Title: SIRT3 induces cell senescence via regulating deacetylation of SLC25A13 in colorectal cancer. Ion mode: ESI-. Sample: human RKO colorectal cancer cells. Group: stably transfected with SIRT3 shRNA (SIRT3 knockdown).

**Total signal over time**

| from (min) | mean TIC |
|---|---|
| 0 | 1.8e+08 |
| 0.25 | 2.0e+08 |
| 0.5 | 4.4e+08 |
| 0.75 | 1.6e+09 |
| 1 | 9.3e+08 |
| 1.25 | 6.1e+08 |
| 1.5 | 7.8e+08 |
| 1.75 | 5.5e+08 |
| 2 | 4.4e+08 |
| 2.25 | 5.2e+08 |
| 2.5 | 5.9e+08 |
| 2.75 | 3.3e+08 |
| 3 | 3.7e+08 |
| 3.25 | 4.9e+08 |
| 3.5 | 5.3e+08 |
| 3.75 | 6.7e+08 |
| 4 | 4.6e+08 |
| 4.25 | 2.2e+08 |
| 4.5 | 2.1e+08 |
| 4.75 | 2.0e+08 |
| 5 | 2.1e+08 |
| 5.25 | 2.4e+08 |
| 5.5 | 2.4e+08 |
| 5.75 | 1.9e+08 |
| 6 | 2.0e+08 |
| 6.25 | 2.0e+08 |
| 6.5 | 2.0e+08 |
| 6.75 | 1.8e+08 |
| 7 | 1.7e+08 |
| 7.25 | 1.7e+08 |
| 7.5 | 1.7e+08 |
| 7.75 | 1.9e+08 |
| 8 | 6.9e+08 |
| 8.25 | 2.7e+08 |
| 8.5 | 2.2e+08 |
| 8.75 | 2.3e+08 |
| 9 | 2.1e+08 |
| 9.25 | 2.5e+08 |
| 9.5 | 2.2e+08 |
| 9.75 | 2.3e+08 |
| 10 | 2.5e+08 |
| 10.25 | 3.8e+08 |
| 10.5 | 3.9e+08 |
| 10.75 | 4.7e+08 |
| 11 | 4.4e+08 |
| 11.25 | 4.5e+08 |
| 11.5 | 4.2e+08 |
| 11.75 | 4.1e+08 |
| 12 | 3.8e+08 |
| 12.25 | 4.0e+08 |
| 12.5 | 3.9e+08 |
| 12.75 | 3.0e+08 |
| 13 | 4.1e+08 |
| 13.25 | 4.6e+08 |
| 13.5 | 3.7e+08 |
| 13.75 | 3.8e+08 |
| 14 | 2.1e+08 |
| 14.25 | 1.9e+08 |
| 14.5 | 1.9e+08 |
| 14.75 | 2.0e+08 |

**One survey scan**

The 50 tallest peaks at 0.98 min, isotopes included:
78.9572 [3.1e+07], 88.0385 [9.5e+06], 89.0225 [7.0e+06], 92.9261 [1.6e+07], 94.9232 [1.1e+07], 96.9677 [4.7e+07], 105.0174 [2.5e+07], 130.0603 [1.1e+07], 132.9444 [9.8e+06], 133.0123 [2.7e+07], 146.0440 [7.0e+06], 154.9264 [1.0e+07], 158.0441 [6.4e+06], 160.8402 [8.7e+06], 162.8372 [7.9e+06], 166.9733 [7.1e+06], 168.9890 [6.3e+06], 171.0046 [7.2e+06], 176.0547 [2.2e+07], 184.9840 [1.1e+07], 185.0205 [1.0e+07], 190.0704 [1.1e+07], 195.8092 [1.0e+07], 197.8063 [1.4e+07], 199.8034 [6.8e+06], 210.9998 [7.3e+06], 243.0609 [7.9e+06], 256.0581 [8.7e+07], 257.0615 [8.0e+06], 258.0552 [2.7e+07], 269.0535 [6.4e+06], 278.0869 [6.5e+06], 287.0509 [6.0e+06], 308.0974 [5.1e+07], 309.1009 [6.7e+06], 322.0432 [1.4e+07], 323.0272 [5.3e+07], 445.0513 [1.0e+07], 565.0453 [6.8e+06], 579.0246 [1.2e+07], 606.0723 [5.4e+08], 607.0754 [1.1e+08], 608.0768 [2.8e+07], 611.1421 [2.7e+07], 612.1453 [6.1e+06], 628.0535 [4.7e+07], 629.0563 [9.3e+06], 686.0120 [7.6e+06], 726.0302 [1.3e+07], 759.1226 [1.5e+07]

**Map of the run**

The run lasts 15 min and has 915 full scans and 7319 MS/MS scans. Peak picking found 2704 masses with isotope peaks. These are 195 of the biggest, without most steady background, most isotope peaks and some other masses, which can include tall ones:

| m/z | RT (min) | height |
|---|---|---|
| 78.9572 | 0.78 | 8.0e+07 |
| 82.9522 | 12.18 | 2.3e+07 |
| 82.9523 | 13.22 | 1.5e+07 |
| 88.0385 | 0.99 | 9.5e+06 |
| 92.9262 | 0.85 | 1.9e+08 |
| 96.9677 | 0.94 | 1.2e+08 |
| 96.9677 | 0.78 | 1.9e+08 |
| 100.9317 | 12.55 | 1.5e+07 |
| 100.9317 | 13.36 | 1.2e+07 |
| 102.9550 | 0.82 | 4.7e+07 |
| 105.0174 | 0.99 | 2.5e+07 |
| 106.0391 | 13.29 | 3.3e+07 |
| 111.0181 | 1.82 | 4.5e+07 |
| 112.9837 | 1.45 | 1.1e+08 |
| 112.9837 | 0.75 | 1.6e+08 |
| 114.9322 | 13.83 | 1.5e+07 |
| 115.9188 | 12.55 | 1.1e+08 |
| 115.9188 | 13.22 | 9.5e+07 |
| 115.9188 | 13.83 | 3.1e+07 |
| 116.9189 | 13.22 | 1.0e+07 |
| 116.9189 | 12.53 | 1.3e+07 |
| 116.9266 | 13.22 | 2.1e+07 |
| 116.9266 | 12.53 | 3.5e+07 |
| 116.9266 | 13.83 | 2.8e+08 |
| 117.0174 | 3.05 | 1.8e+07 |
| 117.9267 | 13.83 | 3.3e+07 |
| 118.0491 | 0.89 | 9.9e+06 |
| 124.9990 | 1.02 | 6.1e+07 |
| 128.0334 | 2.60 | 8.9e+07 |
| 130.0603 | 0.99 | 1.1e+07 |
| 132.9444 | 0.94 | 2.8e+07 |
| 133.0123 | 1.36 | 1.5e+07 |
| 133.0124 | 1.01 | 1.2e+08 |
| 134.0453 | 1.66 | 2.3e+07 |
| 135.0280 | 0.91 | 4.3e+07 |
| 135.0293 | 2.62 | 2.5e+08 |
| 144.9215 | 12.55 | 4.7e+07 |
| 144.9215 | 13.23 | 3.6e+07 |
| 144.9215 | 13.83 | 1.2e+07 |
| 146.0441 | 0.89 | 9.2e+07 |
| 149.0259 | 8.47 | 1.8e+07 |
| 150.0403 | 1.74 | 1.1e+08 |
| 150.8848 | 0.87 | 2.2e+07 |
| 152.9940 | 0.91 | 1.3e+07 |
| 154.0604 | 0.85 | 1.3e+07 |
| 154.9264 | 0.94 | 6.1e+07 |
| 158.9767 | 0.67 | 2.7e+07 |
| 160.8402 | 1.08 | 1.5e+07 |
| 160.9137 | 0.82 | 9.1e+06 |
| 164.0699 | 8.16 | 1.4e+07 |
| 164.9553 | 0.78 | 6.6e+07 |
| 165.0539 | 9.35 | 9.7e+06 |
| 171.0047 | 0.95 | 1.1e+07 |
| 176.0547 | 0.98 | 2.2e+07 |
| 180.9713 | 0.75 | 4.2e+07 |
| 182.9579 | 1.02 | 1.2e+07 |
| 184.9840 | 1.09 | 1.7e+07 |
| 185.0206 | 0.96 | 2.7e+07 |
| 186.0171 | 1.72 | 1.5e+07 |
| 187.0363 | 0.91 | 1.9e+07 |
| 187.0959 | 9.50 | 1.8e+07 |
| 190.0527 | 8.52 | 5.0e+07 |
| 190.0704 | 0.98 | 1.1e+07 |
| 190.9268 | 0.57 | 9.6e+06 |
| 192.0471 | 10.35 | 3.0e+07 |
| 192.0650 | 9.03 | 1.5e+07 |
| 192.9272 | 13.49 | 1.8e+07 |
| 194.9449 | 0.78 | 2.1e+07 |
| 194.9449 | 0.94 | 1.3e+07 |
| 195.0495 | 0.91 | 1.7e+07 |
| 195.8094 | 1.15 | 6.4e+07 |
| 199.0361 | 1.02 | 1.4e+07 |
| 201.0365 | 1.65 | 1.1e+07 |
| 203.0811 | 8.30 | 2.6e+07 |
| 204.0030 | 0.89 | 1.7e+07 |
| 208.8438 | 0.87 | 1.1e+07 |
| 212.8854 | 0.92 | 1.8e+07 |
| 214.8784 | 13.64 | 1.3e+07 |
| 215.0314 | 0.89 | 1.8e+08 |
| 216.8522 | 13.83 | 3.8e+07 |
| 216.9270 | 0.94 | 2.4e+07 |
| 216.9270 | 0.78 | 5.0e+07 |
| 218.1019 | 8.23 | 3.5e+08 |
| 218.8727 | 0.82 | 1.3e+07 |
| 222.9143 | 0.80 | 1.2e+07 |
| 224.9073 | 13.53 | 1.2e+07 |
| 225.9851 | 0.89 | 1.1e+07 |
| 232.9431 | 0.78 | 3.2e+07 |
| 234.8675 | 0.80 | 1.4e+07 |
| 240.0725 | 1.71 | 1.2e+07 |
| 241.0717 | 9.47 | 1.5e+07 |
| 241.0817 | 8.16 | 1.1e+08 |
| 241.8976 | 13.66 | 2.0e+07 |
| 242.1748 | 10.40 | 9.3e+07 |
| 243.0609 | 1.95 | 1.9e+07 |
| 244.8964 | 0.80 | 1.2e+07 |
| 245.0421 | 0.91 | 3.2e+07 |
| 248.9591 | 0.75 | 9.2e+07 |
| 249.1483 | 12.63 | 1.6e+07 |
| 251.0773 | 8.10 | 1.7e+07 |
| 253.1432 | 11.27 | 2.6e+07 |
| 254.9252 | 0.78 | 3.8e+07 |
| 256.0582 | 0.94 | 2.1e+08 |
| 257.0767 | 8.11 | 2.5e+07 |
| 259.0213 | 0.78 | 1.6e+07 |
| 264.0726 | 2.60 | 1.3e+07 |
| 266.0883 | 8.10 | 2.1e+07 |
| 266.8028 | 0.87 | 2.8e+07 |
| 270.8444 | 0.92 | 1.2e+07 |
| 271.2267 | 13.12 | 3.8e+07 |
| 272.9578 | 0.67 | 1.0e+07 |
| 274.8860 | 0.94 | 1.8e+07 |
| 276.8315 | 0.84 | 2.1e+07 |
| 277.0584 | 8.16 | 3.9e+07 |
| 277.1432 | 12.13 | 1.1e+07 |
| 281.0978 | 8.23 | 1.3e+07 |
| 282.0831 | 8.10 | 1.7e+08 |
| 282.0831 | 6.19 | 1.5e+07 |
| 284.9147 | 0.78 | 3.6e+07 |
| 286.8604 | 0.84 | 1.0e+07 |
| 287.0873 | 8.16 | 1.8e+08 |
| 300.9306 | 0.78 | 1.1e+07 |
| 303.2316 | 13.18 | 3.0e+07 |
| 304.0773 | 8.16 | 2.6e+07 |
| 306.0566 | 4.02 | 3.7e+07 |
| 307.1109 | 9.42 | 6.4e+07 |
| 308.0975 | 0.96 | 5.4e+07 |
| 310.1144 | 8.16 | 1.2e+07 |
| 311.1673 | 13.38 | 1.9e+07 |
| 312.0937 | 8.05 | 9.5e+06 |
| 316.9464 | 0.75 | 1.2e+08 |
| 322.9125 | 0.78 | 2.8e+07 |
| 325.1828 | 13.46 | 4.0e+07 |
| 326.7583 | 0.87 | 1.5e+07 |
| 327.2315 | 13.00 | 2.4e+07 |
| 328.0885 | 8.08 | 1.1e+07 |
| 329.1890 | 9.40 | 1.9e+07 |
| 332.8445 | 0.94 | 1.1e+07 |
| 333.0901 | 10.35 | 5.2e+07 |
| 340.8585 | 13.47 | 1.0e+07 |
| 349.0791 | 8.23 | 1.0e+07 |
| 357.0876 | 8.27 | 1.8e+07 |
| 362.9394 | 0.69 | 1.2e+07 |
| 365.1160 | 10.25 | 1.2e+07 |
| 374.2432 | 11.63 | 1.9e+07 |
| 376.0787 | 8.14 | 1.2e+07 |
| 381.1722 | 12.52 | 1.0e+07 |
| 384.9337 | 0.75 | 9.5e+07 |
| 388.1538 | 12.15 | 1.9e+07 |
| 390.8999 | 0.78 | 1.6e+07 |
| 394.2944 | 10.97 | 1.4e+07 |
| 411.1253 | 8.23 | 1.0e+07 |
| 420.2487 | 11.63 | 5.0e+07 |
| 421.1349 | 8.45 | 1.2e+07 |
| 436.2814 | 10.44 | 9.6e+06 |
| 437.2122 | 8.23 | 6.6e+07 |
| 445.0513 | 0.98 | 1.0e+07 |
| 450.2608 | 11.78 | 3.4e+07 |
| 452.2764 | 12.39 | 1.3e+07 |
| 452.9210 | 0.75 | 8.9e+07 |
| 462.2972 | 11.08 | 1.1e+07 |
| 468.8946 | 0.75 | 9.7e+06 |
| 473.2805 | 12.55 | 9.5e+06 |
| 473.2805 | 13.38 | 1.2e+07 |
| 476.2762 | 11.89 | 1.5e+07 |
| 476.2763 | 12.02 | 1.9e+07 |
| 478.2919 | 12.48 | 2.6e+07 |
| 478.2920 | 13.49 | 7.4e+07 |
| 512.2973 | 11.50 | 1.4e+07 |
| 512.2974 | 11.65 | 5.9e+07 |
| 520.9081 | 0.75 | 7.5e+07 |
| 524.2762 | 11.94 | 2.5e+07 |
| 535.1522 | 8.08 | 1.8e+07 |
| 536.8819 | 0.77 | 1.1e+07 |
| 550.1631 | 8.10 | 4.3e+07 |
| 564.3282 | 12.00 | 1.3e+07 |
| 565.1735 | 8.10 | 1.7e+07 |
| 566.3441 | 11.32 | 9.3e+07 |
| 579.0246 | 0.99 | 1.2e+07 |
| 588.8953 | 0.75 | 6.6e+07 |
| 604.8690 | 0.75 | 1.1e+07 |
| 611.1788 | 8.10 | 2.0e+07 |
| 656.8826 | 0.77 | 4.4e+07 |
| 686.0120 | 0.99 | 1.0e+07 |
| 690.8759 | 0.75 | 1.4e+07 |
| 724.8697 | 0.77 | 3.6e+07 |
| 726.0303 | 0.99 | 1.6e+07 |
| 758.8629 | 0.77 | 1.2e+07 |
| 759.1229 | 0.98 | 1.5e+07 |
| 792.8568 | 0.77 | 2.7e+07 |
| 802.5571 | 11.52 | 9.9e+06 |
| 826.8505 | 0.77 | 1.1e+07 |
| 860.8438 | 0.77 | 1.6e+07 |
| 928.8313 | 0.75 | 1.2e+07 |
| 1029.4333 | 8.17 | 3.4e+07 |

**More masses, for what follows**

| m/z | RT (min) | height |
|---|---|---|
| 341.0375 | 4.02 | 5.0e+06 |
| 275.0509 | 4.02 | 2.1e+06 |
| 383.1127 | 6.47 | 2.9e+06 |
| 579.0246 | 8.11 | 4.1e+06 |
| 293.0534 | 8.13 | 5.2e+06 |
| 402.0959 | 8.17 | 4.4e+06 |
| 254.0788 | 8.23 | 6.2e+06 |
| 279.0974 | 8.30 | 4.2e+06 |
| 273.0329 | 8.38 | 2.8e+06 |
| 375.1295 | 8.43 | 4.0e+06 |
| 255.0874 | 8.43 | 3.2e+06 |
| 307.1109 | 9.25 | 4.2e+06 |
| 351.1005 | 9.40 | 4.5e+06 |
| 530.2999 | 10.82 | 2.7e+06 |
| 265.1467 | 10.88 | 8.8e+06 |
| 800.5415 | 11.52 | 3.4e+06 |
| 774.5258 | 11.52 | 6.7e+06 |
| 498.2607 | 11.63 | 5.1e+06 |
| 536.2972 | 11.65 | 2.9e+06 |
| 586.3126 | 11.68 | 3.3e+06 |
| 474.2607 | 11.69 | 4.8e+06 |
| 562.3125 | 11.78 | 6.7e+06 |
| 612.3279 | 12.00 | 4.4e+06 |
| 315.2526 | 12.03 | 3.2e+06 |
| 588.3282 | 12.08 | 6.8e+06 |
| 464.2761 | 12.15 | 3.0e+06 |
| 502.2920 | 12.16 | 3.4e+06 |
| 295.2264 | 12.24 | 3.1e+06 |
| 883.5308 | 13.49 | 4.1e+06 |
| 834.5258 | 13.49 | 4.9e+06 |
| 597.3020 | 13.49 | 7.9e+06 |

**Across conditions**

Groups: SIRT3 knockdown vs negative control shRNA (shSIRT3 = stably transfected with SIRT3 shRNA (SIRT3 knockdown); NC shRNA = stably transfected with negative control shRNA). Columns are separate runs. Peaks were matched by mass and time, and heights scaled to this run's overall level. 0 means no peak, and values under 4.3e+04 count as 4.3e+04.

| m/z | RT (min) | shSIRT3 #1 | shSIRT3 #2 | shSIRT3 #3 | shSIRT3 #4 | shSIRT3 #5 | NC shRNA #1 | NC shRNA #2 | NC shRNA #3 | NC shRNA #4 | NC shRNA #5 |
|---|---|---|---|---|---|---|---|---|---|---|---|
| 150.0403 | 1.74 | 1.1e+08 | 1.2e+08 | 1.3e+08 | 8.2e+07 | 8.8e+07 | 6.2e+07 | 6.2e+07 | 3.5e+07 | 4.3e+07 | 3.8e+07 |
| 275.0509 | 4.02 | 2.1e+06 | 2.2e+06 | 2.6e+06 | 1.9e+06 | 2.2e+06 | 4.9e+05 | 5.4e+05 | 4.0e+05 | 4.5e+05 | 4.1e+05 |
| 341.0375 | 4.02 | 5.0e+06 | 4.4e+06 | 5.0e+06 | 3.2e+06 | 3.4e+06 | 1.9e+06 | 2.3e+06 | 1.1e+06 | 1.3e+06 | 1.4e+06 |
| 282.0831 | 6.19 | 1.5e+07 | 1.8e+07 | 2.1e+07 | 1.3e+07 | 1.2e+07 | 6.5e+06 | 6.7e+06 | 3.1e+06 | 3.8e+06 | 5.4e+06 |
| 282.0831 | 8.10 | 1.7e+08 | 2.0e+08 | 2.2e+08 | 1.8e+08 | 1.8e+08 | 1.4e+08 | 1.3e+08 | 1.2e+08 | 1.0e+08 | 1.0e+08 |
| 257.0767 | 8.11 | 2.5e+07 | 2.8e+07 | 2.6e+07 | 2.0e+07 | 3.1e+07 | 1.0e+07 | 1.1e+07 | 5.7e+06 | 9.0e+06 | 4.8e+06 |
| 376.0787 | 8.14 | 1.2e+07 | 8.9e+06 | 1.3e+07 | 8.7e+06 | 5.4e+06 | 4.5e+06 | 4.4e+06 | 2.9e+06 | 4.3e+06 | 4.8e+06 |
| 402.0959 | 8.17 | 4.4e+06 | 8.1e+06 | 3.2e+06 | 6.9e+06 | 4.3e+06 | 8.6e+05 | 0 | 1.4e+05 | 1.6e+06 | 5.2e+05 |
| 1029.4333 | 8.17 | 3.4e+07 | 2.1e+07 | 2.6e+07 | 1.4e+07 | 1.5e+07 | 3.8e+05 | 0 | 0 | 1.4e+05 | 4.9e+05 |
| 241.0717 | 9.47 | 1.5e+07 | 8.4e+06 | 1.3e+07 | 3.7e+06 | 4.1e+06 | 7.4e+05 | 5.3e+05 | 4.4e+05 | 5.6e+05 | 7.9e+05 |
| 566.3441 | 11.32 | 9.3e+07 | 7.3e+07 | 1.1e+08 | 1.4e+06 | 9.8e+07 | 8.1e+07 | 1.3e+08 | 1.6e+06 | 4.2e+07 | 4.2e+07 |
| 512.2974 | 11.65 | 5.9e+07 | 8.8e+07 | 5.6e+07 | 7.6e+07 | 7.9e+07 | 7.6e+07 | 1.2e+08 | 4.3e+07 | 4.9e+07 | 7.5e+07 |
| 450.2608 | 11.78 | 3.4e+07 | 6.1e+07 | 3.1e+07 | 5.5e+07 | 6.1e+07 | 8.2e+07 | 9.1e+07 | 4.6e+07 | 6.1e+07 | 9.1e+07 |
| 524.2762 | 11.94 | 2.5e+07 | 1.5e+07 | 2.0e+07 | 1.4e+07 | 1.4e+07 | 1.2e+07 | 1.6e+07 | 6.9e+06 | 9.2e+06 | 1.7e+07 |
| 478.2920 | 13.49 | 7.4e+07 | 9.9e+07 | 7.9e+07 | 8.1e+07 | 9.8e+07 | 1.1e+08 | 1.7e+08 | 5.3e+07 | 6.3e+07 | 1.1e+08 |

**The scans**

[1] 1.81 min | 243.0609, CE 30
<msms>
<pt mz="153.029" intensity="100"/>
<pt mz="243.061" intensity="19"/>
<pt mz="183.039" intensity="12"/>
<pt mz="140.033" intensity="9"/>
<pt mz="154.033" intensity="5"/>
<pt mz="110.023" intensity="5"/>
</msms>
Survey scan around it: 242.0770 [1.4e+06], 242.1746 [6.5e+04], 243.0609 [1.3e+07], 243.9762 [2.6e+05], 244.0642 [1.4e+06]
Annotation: Neutral formula C9H12N2O6 ([M-H]-); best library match Pseudouridine, SMILES O=c1[nH]cc(C2OC(CO)C(O)C2O)c(=O)[nH]1. Compound class: Nucleosides, nucleotides, and analogues / Nucleoside and nucleotide analogues.
Peak assignments:
- m/z 243.061 C9H11N2O6- precursor
- m/z 183.039 C7H7N2O4- loss of C2H4O2
- m/z 153.029 C6H5N2O3- loss of C3H6O3
- m/z 140.033 C6H6NO3-

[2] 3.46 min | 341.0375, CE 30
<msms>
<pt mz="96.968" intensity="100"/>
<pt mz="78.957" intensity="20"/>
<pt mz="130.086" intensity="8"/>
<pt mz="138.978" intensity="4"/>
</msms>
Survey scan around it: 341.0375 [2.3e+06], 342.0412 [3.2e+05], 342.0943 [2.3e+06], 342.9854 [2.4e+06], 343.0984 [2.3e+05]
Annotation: Likely formula C9H15N2O10P ([M-H]-, ion C9H14N2O10P-). Some main peaks are unassigned, so the spectrum may be mixed.

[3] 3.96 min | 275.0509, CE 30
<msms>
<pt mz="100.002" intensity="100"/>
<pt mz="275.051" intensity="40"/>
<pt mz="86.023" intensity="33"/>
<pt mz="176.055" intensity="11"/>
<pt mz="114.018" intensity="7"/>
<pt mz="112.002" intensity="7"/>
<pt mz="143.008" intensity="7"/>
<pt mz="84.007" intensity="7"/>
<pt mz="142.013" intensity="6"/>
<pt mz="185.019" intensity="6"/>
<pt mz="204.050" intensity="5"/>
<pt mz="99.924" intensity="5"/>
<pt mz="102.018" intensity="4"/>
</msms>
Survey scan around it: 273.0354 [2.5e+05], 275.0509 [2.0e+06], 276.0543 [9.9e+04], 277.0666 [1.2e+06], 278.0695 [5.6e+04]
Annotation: Likely formula C9H12N2O8 ([M-H]-, ion C9H11N2O8-). Some main peaks are unassigned, so the spectrum may be mixed.

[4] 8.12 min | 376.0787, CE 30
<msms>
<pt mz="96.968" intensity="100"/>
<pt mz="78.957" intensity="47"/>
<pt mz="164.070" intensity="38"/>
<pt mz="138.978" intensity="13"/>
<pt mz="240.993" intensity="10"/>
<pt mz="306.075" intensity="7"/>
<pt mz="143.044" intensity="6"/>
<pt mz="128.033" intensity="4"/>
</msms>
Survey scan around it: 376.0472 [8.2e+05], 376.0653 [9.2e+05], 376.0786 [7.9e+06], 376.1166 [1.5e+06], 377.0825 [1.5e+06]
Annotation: Likely formula C14H20NO9P ([M-H]-, ion C14H19NO9P-). Some main peaks are unassigned, so the spectrum may be mixed.

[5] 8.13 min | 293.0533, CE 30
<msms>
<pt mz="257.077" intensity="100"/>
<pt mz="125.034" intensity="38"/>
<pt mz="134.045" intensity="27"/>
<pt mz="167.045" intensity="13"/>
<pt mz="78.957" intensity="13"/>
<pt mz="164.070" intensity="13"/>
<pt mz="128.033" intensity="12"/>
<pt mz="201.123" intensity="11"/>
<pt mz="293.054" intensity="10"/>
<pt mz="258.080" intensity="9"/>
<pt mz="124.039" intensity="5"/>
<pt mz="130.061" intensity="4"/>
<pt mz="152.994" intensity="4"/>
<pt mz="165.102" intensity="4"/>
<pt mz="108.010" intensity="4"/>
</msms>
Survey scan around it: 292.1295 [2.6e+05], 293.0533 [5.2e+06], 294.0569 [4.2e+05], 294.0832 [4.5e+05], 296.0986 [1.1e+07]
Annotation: Tentatively 5-Methyluridine, Cc1cn(C2OC(CO)C(O)C2O)c(=O)[nH]c1=O (C10H14N2O6, [M+Cl]-). Class: Pyrimidine nucleosides.
Peak assignments:
- m/z 293.054 C10H14ClN2O6- precursor
- m/z 257.077 C10H13N2O6- loss of HCl
- m/z 167.045 C7H7N2O3-
- m/z 164.070 C9H10NO2-
- m/z 134.045 C4H8NO4-
Possible structures for C10H14N2O6 [M+Cl]- (probability):
- 5-Methyluridine, Cc1cn(C2OC(CO)C(O)C2O)c(=O)[nH]c1=O 0.65
- Cc1cc(=O)[nH]c(=O)n1C1OC(CO)C(O)C1O 0.05
- Cc1cn(C2(O)CC(O)C(CO)O2)c(=O)[nH]c1=O 0.04
- Cc1cn(C2OCC(O)(CO)C2O)c(=O)[nH]c1=O 0.04
- something else 0.22

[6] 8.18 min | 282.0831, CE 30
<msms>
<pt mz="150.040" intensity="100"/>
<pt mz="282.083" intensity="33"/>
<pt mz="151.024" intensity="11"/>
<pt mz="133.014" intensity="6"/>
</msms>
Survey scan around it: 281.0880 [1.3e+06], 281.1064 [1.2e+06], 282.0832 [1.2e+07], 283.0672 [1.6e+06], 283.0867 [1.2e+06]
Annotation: [M-H]- of C10H13N5O5; probably Guanosine, Nc1nc2c(ncn2C2OC(CO)C(O)C2O)c(=O)[nH]1 or a near isomer. Class: Purine nucleosides.
Peak assignments:
- m/z 282.083 C10H12N5O5- precursor
- m/z 151.024 C5H3N4O2-
- m/z 133.014 C4H5O5-
Possible structures for C10H13N5O5 [M-H]- (probability):
- Guanosine, Nc1nc2c(ncn2C2OC(CO)C(O)C2O)c(=O)[nH]1 0.33
- Crotonoside, Nc1nc(O)nc2c1ncn2C1OC(CO)C(O)C1O 0.06
- something else 0.61

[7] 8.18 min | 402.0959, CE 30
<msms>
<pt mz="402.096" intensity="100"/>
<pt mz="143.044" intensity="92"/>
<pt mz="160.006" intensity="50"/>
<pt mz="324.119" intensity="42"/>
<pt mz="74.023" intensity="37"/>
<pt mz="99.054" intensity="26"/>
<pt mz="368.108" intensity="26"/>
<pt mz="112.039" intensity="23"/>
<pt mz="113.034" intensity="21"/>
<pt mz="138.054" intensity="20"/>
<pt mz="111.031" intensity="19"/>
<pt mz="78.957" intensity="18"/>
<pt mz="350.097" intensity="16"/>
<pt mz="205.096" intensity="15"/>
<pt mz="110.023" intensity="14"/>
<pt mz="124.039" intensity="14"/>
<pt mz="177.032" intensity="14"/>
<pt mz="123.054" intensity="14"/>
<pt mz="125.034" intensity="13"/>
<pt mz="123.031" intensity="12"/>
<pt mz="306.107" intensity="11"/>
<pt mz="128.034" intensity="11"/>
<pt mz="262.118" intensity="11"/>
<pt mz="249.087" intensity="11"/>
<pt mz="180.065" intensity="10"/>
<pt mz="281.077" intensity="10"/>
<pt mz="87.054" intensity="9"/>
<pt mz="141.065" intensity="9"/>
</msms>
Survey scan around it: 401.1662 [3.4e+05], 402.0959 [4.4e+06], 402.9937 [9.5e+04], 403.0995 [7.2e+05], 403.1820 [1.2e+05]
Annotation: Likely formula C15H21N3O8S ([M-H]-, ion C15H20N3O8S-).
Peak assignments:
- m/z 402.096 C15H20N3O8S- precursor
- m/z 368.108 C15H18N3O8- loss of H2S
- m/z 350.097 C15H16N3O7-
- m/z 324.119 C14H18N3O6- loss of CH2O2S
- m/z 306.107 C14H16N3O5- loss of CH4O3S
- m/z 262.118 C13H16N3O3-
- m/z 249.087 C12H13N2O4-
- m/z 205.096 C11H13N2O2-
- m/z 180.065 C9H10NO3-
- m/z 160.006 C5H6NO3S-
- m/z 143.044 C5H7N2O3-
- m/z 141.065 C6H9N2O2-
- m/z 138.054 C7H8NO2-
- m/z 128.034 C5H6NO3-
- m/z 125.034 C5H5N2O2-
- m/z 112.039 C5H6NO2-
- m/z 110.023 C5H4NO2-

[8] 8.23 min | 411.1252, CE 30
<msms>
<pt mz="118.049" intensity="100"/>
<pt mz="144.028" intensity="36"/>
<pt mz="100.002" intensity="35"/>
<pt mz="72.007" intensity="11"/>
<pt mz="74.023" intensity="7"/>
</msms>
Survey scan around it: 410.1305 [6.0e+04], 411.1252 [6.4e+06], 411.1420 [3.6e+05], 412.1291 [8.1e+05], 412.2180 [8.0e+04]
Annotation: Likely N6-Threonylcarbamoyladenosine, CC(O)C(NC(=O)Nc1ncnc2c1ncn2C1OC(CO)C(O)C1O)C(=O)O (C15H20N6O8, [M-H]-). Class: Purine nucleosides.
Possible structures for C15H20N6O8 [M-H]- (probability):
- N6-Threonylcarbamoyladenosine, CC(O)C(NC(=O)Nc1ncnc2c1ncn2C1OC(CO)C(O)C1O)C(=O)O 0.86
- something else 0.14

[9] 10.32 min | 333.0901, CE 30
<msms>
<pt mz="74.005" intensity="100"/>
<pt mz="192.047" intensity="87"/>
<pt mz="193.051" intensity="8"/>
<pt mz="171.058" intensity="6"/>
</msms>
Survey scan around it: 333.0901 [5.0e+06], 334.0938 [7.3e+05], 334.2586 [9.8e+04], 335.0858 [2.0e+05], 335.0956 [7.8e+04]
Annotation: Putatively Penicillin G (C16H18N2O4S, [M-H]-): CC1(C)SC2C(NC(=O)Cc3ccccc3)C(=O)N2C1C(=O)O. Class: Organic acids and derivatives / Carboxylic acids and derivatives.
Peak assignments:
- m/z 192.047 C10H10NOS-
- m/z 171.058 C7H11N2OS-

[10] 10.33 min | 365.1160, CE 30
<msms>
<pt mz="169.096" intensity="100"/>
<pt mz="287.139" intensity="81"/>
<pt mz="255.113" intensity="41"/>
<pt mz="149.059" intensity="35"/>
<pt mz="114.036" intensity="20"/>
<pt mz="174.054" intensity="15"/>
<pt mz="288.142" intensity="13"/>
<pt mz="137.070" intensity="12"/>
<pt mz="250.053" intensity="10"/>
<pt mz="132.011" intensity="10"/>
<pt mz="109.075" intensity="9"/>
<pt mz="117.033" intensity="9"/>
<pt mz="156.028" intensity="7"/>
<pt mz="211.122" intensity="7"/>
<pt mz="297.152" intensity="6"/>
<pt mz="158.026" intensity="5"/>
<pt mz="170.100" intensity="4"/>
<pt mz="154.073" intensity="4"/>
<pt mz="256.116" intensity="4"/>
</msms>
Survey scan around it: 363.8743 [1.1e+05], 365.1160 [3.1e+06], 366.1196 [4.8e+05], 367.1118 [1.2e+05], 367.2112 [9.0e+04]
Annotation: Tentatively COC(=O)C(NC(=O)Cc1ccccc1)C1NC(C(=O)O)C(C)(C)S1 (C17H22N2O5S, [M-H]-). Class: Carboxylic acids and derivatives.
Peak assignments:
- m/z 287.139 C16H19N2O3- loss of CH2O2S
- m/z 255.113 C15H15N2O2-
- m/z 250.053 C12H12NO3S-
- m/z 211.122 C14H15N2-
- m/z 174.054 C10H8NO2-
- m/z 169.096 C8H13N2O2-
- m/z 158.026 C6H8NO2S-
- m/z 156.028 C6H6NO4-
- m/z 149.059 C9H9O2-
Possible structures for C17H22N2O5S [M-H]- (probability):
- COC(=O)C(NC(=O)Cc1ccccc1)C1NC(C(=O)O)C(C)(C)S1 0.52
- COC(=O)C(=CNC(C(=O)O)C(C)(C)S)NC(=O)Cc1ccccc1 0.06
- something else 0.42

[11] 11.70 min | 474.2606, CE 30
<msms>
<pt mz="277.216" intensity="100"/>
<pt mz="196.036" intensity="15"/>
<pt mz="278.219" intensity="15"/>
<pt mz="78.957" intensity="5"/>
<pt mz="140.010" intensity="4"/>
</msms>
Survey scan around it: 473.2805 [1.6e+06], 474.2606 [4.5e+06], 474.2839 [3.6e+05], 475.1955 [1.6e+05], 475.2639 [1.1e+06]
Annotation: Fragments are those of a lysophosphatidylethanolamine. Mass fits LPE 18:3, C23H42NO7P, as [M-H]-.
Peak assignments:
- m/z 277.216 C18H29O2-
- m/z 196.036 C5H11NO5P-
- m/z 140.010 C2H7NO4P-

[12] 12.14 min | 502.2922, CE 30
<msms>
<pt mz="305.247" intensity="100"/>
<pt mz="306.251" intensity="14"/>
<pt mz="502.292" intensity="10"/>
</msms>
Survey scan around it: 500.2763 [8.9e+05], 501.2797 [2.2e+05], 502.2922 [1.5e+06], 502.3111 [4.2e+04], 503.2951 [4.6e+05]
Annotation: [M-H]- of LPE 20:3, C25H46NO7P (rule-based lipid annotation).
Peak assignments:
- m/z 502.292 C25H45NO7P- precursor
- m/z 305.247 C20H33O2-

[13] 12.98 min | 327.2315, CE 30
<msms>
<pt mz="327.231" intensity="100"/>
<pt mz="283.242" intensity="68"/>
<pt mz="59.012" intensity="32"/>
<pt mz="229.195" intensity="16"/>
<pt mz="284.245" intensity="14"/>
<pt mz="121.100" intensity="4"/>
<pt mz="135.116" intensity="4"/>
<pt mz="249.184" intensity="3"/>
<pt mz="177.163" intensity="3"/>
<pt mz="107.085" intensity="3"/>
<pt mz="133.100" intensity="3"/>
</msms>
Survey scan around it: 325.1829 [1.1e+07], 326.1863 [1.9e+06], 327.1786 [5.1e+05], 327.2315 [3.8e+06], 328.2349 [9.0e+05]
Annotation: Lipid FA 22:6 (C22H32O2, [M-H]-); chains and positions are not fixed. A better scan would help confirm this.
Peak assignments:
- m/z 327.231 C22H31O2- precursor
- m/z 283.242 C21H31- loss of CO2
- m/z 249.184 C16H25O2- loss of C6H6
- m/z 229.195 C17H25- loss of C5H6O2
- m/z 177.163 C13H21-

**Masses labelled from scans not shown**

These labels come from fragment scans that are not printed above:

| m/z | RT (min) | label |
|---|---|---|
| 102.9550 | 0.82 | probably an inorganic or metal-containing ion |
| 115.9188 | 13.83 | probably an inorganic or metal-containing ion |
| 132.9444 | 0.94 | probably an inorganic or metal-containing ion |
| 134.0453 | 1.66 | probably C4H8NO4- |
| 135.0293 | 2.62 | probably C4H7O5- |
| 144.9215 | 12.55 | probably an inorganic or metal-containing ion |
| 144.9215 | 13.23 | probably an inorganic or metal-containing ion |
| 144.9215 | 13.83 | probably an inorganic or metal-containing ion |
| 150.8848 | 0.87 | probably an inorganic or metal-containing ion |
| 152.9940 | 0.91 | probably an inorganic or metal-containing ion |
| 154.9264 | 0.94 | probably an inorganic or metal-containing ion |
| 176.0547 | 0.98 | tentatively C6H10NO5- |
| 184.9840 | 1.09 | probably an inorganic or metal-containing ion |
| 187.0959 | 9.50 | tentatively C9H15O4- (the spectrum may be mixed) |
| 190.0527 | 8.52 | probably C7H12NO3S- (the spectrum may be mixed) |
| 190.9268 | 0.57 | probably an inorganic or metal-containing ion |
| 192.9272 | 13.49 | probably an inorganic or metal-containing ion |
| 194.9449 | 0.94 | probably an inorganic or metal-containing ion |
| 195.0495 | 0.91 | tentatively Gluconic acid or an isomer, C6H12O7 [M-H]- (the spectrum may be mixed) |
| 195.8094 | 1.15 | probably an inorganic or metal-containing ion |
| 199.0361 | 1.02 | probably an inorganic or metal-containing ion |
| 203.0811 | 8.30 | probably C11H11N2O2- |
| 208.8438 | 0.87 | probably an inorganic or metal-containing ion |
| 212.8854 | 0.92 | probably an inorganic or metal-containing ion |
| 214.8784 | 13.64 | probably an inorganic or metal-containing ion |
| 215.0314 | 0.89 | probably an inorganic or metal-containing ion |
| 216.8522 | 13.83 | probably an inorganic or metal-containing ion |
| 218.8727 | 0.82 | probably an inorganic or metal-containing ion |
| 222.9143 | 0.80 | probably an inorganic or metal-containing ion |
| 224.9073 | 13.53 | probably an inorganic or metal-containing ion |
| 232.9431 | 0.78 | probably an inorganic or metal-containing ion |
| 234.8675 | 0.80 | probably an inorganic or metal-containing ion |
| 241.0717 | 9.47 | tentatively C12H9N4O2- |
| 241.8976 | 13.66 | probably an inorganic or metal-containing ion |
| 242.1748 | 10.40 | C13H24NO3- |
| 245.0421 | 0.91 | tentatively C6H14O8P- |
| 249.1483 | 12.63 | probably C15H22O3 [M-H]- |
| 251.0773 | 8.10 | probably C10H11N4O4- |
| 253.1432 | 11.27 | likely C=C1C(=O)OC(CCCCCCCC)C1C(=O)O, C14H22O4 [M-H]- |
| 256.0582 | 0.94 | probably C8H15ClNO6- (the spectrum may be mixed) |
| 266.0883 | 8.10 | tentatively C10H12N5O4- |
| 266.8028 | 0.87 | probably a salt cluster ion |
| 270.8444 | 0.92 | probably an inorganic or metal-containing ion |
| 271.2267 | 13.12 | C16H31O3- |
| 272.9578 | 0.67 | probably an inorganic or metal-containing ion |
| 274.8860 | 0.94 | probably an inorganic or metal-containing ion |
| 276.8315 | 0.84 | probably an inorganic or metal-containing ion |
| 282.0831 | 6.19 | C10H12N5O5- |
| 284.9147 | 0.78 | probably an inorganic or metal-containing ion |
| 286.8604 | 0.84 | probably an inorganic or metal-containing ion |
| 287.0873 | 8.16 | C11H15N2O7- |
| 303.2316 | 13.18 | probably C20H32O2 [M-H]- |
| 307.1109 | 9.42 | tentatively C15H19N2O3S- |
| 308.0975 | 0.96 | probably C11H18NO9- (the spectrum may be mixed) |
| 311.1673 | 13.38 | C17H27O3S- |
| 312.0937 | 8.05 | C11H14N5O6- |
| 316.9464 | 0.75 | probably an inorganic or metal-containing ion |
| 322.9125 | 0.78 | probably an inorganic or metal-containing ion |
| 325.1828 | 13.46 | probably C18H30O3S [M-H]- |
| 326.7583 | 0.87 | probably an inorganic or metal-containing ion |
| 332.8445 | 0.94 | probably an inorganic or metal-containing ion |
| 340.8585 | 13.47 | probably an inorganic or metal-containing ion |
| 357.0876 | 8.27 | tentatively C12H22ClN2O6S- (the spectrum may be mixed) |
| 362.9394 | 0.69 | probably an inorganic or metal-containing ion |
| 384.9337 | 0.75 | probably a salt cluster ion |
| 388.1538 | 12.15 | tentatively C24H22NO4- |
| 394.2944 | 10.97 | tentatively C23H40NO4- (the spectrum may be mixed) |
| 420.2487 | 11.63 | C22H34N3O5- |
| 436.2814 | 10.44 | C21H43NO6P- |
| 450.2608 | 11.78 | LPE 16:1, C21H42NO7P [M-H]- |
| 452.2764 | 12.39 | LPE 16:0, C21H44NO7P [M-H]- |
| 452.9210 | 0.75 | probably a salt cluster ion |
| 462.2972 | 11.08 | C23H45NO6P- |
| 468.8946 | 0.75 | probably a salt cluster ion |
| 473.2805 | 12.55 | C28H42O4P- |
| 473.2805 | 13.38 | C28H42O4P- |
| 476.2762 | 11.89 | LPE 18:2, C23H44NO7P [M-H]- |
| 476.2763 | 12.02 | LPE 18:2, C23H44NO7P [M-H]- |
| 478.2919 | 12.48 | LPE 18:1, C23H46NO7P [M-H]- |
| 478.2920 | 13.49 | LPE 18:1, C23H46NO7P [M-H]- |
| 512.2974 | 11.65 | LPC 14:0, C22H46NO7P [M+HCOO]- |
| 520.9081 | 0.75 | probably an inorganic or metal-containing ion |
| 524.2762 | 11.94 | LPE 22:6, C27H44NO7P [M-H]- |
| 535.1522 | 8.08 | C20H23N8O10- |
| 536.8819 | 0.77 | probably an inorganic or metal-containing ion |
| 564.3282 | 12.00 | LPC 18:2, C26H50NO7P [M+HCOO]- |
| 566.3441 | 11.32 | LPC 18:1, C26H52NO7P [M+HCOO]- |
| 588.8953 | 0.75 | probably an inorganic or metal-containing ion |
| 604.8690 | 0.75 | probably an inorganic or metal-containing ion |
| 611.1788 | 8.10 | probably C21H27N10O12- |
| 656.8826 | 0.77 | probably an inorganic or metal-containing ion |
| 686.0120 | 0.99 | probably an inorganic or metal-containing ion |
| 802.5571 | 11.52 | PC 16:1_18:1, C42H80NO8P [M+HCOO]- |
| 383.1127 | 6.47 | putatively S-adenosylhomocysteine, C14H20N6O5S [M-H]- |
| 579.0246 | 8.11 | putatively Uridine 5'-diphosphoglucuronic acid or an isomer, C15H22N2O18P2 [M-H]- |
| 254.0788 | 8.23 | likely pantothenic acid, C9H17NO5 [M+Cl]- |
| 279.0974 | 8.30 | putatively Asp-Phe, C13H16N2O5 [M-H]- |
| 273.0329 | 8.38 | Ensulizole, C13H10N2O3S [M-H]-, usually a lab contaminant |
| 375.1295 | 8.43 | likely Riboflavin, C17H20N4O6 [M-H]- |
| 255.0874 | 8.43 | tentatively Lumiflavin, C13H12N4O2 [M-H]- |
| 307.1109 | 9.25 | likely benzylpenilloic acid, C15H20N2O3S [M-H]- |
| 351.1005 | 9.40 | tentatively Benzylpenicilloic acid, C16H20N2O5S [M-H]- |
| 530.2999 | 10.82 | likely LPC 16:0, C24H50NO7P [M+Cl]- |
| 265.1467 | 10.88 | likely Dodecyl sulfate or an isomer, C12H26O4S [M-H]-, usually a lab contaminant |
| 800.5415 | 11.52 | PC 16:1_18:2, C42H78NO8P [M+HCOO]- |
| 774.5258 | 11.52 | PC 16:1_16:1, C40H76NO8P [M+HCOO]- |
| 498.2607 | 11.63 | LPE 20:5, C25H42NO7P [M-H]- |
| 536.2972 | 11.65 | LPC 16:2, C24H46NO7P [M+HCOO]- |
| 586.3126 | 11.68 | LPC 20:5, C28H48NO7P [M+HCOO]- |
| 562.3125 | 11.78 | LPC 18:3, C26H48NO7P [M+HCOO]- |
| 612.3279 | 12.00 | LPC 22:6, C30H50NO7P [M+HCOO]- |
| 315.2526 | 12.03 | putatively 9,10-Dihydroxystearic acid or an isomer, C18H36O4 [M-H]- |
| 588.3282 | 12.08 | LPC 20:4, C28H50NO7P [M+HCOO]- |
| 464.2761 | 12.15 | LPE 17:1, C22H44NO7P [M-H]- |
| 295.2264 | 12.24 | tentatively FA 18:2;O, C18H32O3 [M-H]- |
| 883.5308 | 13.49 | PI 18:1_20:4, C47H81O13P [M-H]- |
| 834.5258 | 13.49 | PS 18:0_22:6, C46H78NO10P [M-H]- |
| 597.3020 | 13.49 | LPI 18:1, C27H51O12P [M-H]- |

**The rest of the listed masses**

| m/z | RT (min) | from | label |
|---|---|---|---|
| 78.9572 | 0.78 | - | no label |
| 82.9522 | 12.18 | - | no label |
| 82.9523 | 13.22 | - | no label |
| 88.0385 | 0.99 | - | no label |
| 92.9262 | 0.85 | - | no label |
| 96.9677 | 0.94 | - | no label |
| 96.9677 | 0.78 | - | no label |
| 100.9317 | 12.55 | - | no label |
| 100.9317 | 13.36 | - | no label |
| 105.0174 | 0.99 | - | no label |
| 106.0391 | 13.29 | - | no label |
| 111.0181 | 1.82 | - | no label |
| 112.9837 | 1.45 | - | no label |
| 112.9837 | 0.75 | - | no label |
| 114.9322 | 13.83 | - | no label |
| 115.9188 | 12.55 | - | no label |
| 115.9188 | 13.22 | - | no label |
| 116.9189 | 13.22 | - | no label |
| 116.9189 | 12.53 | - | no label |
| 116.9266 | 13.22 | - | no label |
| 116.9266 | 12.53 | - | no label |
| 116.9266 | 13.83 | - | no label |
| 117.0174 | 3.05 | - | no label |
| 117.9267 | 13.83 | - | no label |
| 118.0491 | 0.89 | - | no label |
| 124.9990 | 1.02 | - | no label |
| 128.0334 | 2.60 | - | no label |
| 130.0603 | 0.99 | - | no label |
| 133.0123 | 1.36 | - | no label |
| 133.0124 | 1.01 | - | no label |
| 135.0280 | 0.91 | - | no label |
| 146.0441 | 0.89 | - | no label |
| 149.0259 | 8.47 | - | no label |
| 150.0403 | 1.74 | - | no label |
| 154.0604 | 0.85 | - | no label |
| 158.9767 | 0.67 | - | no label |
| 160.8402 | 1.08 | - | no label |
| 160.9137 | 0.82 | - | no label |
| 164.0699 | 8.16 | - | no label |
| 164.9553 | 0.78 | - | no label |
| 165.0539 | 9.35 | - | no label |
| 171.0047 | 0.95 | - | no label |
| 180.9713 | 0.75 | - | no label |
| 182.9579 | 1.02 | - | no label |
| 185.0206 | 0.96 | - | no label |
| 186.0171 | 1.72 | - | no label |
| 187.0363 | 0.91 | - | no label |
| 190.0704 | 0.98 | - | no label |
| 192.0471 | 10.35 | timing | probably an in-source fragment of the molecule that gives 333.0901 (putatively Penicillin G) |
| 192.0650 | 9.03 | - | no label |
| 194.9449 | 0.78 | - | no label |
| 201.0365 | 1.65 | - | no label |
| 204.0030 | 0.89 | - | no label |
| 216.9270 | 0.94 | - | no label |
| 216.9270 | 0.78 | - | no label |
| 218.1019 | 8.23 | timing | probably [M-H]- of the molecule that gives 254.0788 (likely pantothenic acid) |
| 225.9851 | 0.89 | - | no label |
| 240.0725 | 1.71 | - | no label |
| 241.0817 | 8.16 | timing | probably [M-H]- of the molecule that gives 287.0873 (C10H14N2O5) |
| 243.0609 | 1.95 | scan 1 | putatively Pseudouridine, C9H12N2O6 [M-H]- |
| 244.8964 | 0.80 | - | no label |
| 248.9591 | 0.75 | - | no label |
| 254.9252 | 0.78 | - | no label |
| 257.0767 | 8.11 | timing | probably [M-H]- of the molecule that gives 293.0534 (tentatively 5-Methyluridine) |
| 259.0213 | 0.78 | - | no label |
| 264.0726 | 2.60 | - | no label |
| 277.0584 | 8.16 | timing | probably [M+Cl]- of the molecule that gives 287.0873 (C10H14N2O5) |
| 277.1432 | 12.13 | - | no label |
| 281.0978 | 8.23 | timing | probably [M+NO3]- of the molecule that gives 254.0788 (likely pantothenic acid) |
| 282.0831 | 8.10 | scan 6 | likely Guanosine or an isomer, C10H13N5O5 [M-H]- |
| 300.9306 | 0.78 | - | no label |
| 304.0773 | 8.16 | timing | probably [M+NO3]- of the molecule that gives 287.0873 (C10H14N2O5) |
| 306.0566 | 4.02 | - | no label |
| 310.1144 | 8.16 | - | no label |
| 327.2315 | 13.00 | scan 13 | likely FA 22:6, C22H32O2 [M-H]- |
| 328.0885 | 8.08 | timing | probably [M+HCOO]- of the molecule that gives 282.0831 (likely Guanosine or an isomer) |
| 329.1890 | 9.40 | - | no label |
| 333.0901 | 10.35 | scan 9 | putatively Penicillin G, C16H18N2O4S [M-H]- |
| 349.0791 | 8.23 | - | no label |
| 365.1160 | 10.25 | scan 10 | tentatively COC(=O)C(NC(=O)Cc1ccccc1)C1NC(C(=O)O)C(C)(C)S1, C17H22N2O5S [M-H]- |
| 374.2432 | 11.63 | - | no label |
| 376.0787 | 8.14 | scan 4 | probably C14H20NO9P [M-H]- (the spectrum may be mixed) |
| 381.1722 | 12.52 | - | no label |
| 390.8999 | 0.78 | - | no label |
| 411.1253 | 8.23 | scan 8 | likely N6-Threonylcarbamoyladenosine, C15H20N6O8 [M-H]- |
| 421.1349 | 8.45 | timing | probably [M+HCOO]- of the molecule that gives 375.1295 (likely Riboflavin) |
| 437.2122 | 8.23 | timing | probably [2M-H]- of the molecule that gives 254.0788 (likely pantothenic acid) |
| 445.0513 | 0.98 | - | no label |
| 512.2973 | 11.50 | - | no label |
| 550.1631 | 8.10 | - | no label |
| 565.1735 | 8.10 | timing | probably [2M-H]- of the molecule that gives 282.0831 (likely Guanosine or an isomer) |
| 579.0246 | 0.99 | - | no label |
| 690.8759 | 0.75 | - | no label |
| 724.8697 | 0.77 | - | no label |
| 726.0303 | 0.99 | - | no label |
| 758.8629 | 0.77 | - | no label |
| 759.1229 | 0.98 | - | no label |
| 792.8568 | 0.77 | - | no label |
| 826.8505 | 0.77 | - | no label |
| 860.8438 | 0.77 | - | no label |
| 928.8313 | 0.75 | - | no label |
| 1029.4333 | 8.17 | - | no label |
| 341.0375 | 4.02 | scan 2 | probably C9H15N2O10P [M-H]- (the spectrum may be mixed) |
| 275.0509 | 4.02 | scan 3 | probably C9H12N2O8 [M-H]- (the spectrum may be mixed) |
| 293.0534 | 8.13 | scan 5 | tentatively 5-Methyluridine, C10H14N2O6 [M+Cl]- |
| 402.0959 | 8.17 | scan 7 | probably C15H21N3O8S [M-H]- |
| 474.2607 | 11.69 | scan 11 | LPE 18:3, C23H42NO7P [M-H]- |
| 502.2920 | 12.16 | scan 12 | LPE 20:3, C25H46NO7P [M-H]- |

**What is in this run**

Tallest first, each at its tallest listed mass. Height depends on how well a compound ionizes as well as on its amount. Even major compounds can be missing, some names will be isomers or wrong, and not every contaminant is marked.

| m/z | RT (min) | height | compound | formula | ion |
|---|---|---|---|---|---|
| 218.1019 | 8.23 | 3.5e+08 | likely pantothenic acid | C9H17NO5 | probably [M-H]- |
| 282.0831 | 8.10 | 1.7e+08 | likely Guanosine or an isomer | C10H13N5O5 | [M-H]- |
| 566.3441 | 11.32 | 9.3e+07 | LPC 18:1 | C26H52NO7P | [M+HCOO]- |
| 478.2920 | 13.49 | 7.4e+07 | LPE 18:1 | C23H46NO7P | [M-H]- |
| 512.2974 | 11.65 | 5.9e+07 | LPC 14:0 | C22H46NO7P | [M+HCOO]- |
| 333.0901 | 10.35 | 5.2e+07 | putatively Penicillin G | C16H18N2O4S | [M-H]- |
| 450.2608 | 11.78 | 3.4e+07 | LPE 16:1 | C21H42NO7P | [M-H]- |
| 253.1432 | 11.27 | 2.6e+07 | likely C=C1C(=O)OC(CCCCCCCC)C1C(=O)O | C14H22O4 | [M-H]- |
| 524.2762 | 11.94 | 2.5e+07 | LPE 22:6 | C27H44NO7P | [M-H]- |
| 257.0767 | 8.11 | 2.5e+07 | tentatively 5-Methyluridine | C10H14N2O6 | probably [M-H]- |
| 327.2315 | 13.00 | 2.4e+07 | likely FA 22:6 | C22H32O2 | [M-H]- |
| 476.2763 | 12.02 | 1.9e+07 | LPE 18:2 | C23H44NO7P | [M-H]- |
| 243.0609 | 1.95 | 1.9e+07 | putatively Pseudouridine | C9H12N2O6 | [M-H]- |
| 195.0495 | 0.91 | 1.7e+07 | tentatively Gluconic acid or an isomer (the spectrum may be mixed) | C6H12O7 | [M-H]- |
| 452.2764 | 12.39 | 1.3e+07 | LPE 16:0 | C21H44NO7P | [M-H]- |
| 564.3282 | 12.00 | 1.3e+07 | LPC 18:2 | C26H50NO7P | [M+HCOO]- |
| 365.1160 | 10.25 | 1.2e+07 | tentatively COC(=O)C(NC(=O)Cc1ccccc1)C1NC(C(=O)O)C(C)(C)S1 | C17H22N2O5S | [M-H]- |
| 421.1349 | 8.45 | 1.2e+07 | likely Riboflavin | C17H20N4O6 | probably [M+HCOO]- |
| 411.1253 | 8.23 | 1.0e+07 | likely N6-Threonylcarbamoyladenosine | C15H20N6O8 | [M-H]- |
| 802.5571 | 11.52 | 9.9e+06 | PC 16:1_18:1 | C42H80NO8P | [M+HCOO]- |
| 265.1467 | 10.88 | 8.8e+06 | likely Dodecyl sulfate or an isomer, usually a lab contaminant | C12H26O4S | [M-H]- |
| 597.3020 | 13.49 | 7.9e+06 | LPI 18:1 | C27H51O12P | [M-H]- |
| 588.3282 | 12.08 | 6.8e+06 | LPC 20:4 | C28H50NO7P | [M+HCOO]- |
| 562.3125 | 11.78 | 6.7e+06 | LPC 18:3 | C26H48NO7P | [M+HCOO]- |
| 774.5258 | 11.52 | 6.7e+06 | PC 16:1_16:1 | C40H76NO8P | [M+HCOO]- |
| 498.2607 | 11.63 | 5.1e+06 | LPE 20:5 | C25H42NO7P | [M-H]- |
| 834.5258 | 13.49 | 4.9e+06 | PS 18:0_22:6 | C46H78NO10P | [M-H]- |
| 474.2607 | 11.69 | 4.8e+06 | LPE 18:3 | C23H42NO7P | [M-H]- |
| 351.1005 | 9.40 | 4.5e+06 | tentatively Benzylpenicilloic acid | C16H20N2O5S | [M-H]- |
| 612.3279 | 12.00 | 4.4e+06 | LPC 22:6 | C30H50NO7P | [M+HCOO]- |
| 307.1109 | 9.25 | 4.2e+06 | likely benzylpenilloic acid | C15H20N2O3S | [M-H]- |
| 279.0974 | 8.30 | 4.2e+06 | putatively Asp-Phe | C13H16N2O5 | [M-H]- |
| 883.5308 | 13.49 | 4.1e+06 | PI 18:1_20:4 | C47H81O13P | [M-H]- |
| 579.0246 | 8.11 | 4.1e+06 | putatively Uridine 5'-diphosphoglucuronic acid or an isomer | C15H22N2O18P2 | [M-H]- |
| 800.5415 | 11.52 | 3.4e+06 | PC 16:1_18:2 | C42H78NO8P | [M+HCOO]- |
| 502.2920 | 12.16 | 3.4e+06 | LPE 20:3 | C25H46NO7P | [M-H]- |
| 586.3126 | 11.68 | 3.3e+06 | LPC 20:5 | C28H48NO7P | [M+HCOO]- |
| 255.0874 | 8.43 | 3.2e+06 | tentatively Lumiflavin | C13H12N4O2 | [M-H]- |
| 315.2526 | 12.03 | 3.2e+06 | putatively 9,10-Dihydroxystearic acid or an isomer | C18H36O4 | [M-H]- |
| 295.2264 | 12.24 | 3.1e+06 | tentatively FA 18:2;O | C18H32O3 | [M-H]- |
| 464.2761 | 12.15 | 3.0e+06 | LPE 17:1 | C22H44NO7P | [M-H]- |
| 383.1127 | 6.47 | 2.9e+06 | putatively S-adenosylhomocysteine | C14H20N6O5S | [M-H]- |
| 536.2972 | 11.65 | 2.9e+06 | LPC 16:2 | C24H46NO7P | [M+HCOO]- |
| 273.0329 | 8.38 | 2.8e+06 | Ensulizole, usually a lab contaminant | C13H10N2O3S | [M-H]- |
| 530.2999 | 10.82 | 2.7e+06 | likely LPC 16:0 | C24H50NO7P | [M+Cl]- |

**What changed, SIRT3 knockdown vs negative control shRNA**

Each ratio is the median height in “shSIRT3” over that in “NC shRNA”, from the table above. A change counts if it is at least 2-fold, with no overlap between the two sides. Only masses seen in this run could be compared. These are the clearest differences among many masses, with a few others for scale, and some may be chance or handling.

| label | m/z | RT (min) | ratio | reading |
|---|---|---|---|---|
| no label | 1029.4333 | 8.17 | 150 | up in shSIRT3 |
| tentatively C12H9N4O2- | 241.0717 | 9.47 | 15 | up in shSIRT3 |
| probably C15H21N3O8S [M-H]- | 402.0959 | 8.17 | 8.5 | up in shSIRT3 |
| probably C9H12N2O8 [M-H]- (the spectrum may be mixed) | 275.0509 | 4.02 | 4.9 | up in shSIRT3 |
| probably C9H15N2O10P [M-H]- (the spectrum may be mixed) | 341.0375 | 4.02 | 3.1 | up in shSIRT3 |
| probably [M-H]- of the molecule that gives 293.0534 (tentatively 5-Methyluridine) | 257.0767 | 8.11 | 2.9 | up in shSIRT3 |
| C10H12N5O5- | 282.0831 | 6.19 | 2.8 | up in shSIRT3 |
| no label | 150.0403 | 1.74 | 2.6 | up in shSIRT3 |
| LPC 18:1, C26H52NO7P [M+HCOO]- | 566.3441 | 11.32 | 2.2 | no clear difference |
| probably C14H20NO9P [M-H]- (the spectrum may be mixed) | 376.0787 | 8.14 | 2.02 | up in shSIRT3 |
| likely Guanosine or an isomer, C10H13N5O5 [M-H]- | 282.0831 | 8.10 | 1.5 | no clear difference |
| LPE 22:6, C27H44NO7P [M-H]- | 524.2762 | 11.94 | 1.2 | no clear difference |
| LPC 14:0, C22H46NO7P [M+HCOO]- | 512.2974 | 11.65 | 1 | no clear difference |
| LPE 18:1, C23H46NO7P [M-H]- | 478.2920 | 13.49 | 0.74 | no clear difference |
| LPE 16:1, C21H42NO7P [M-H]- | 450.2608 | 11.78 | 0.671 | no clear difference |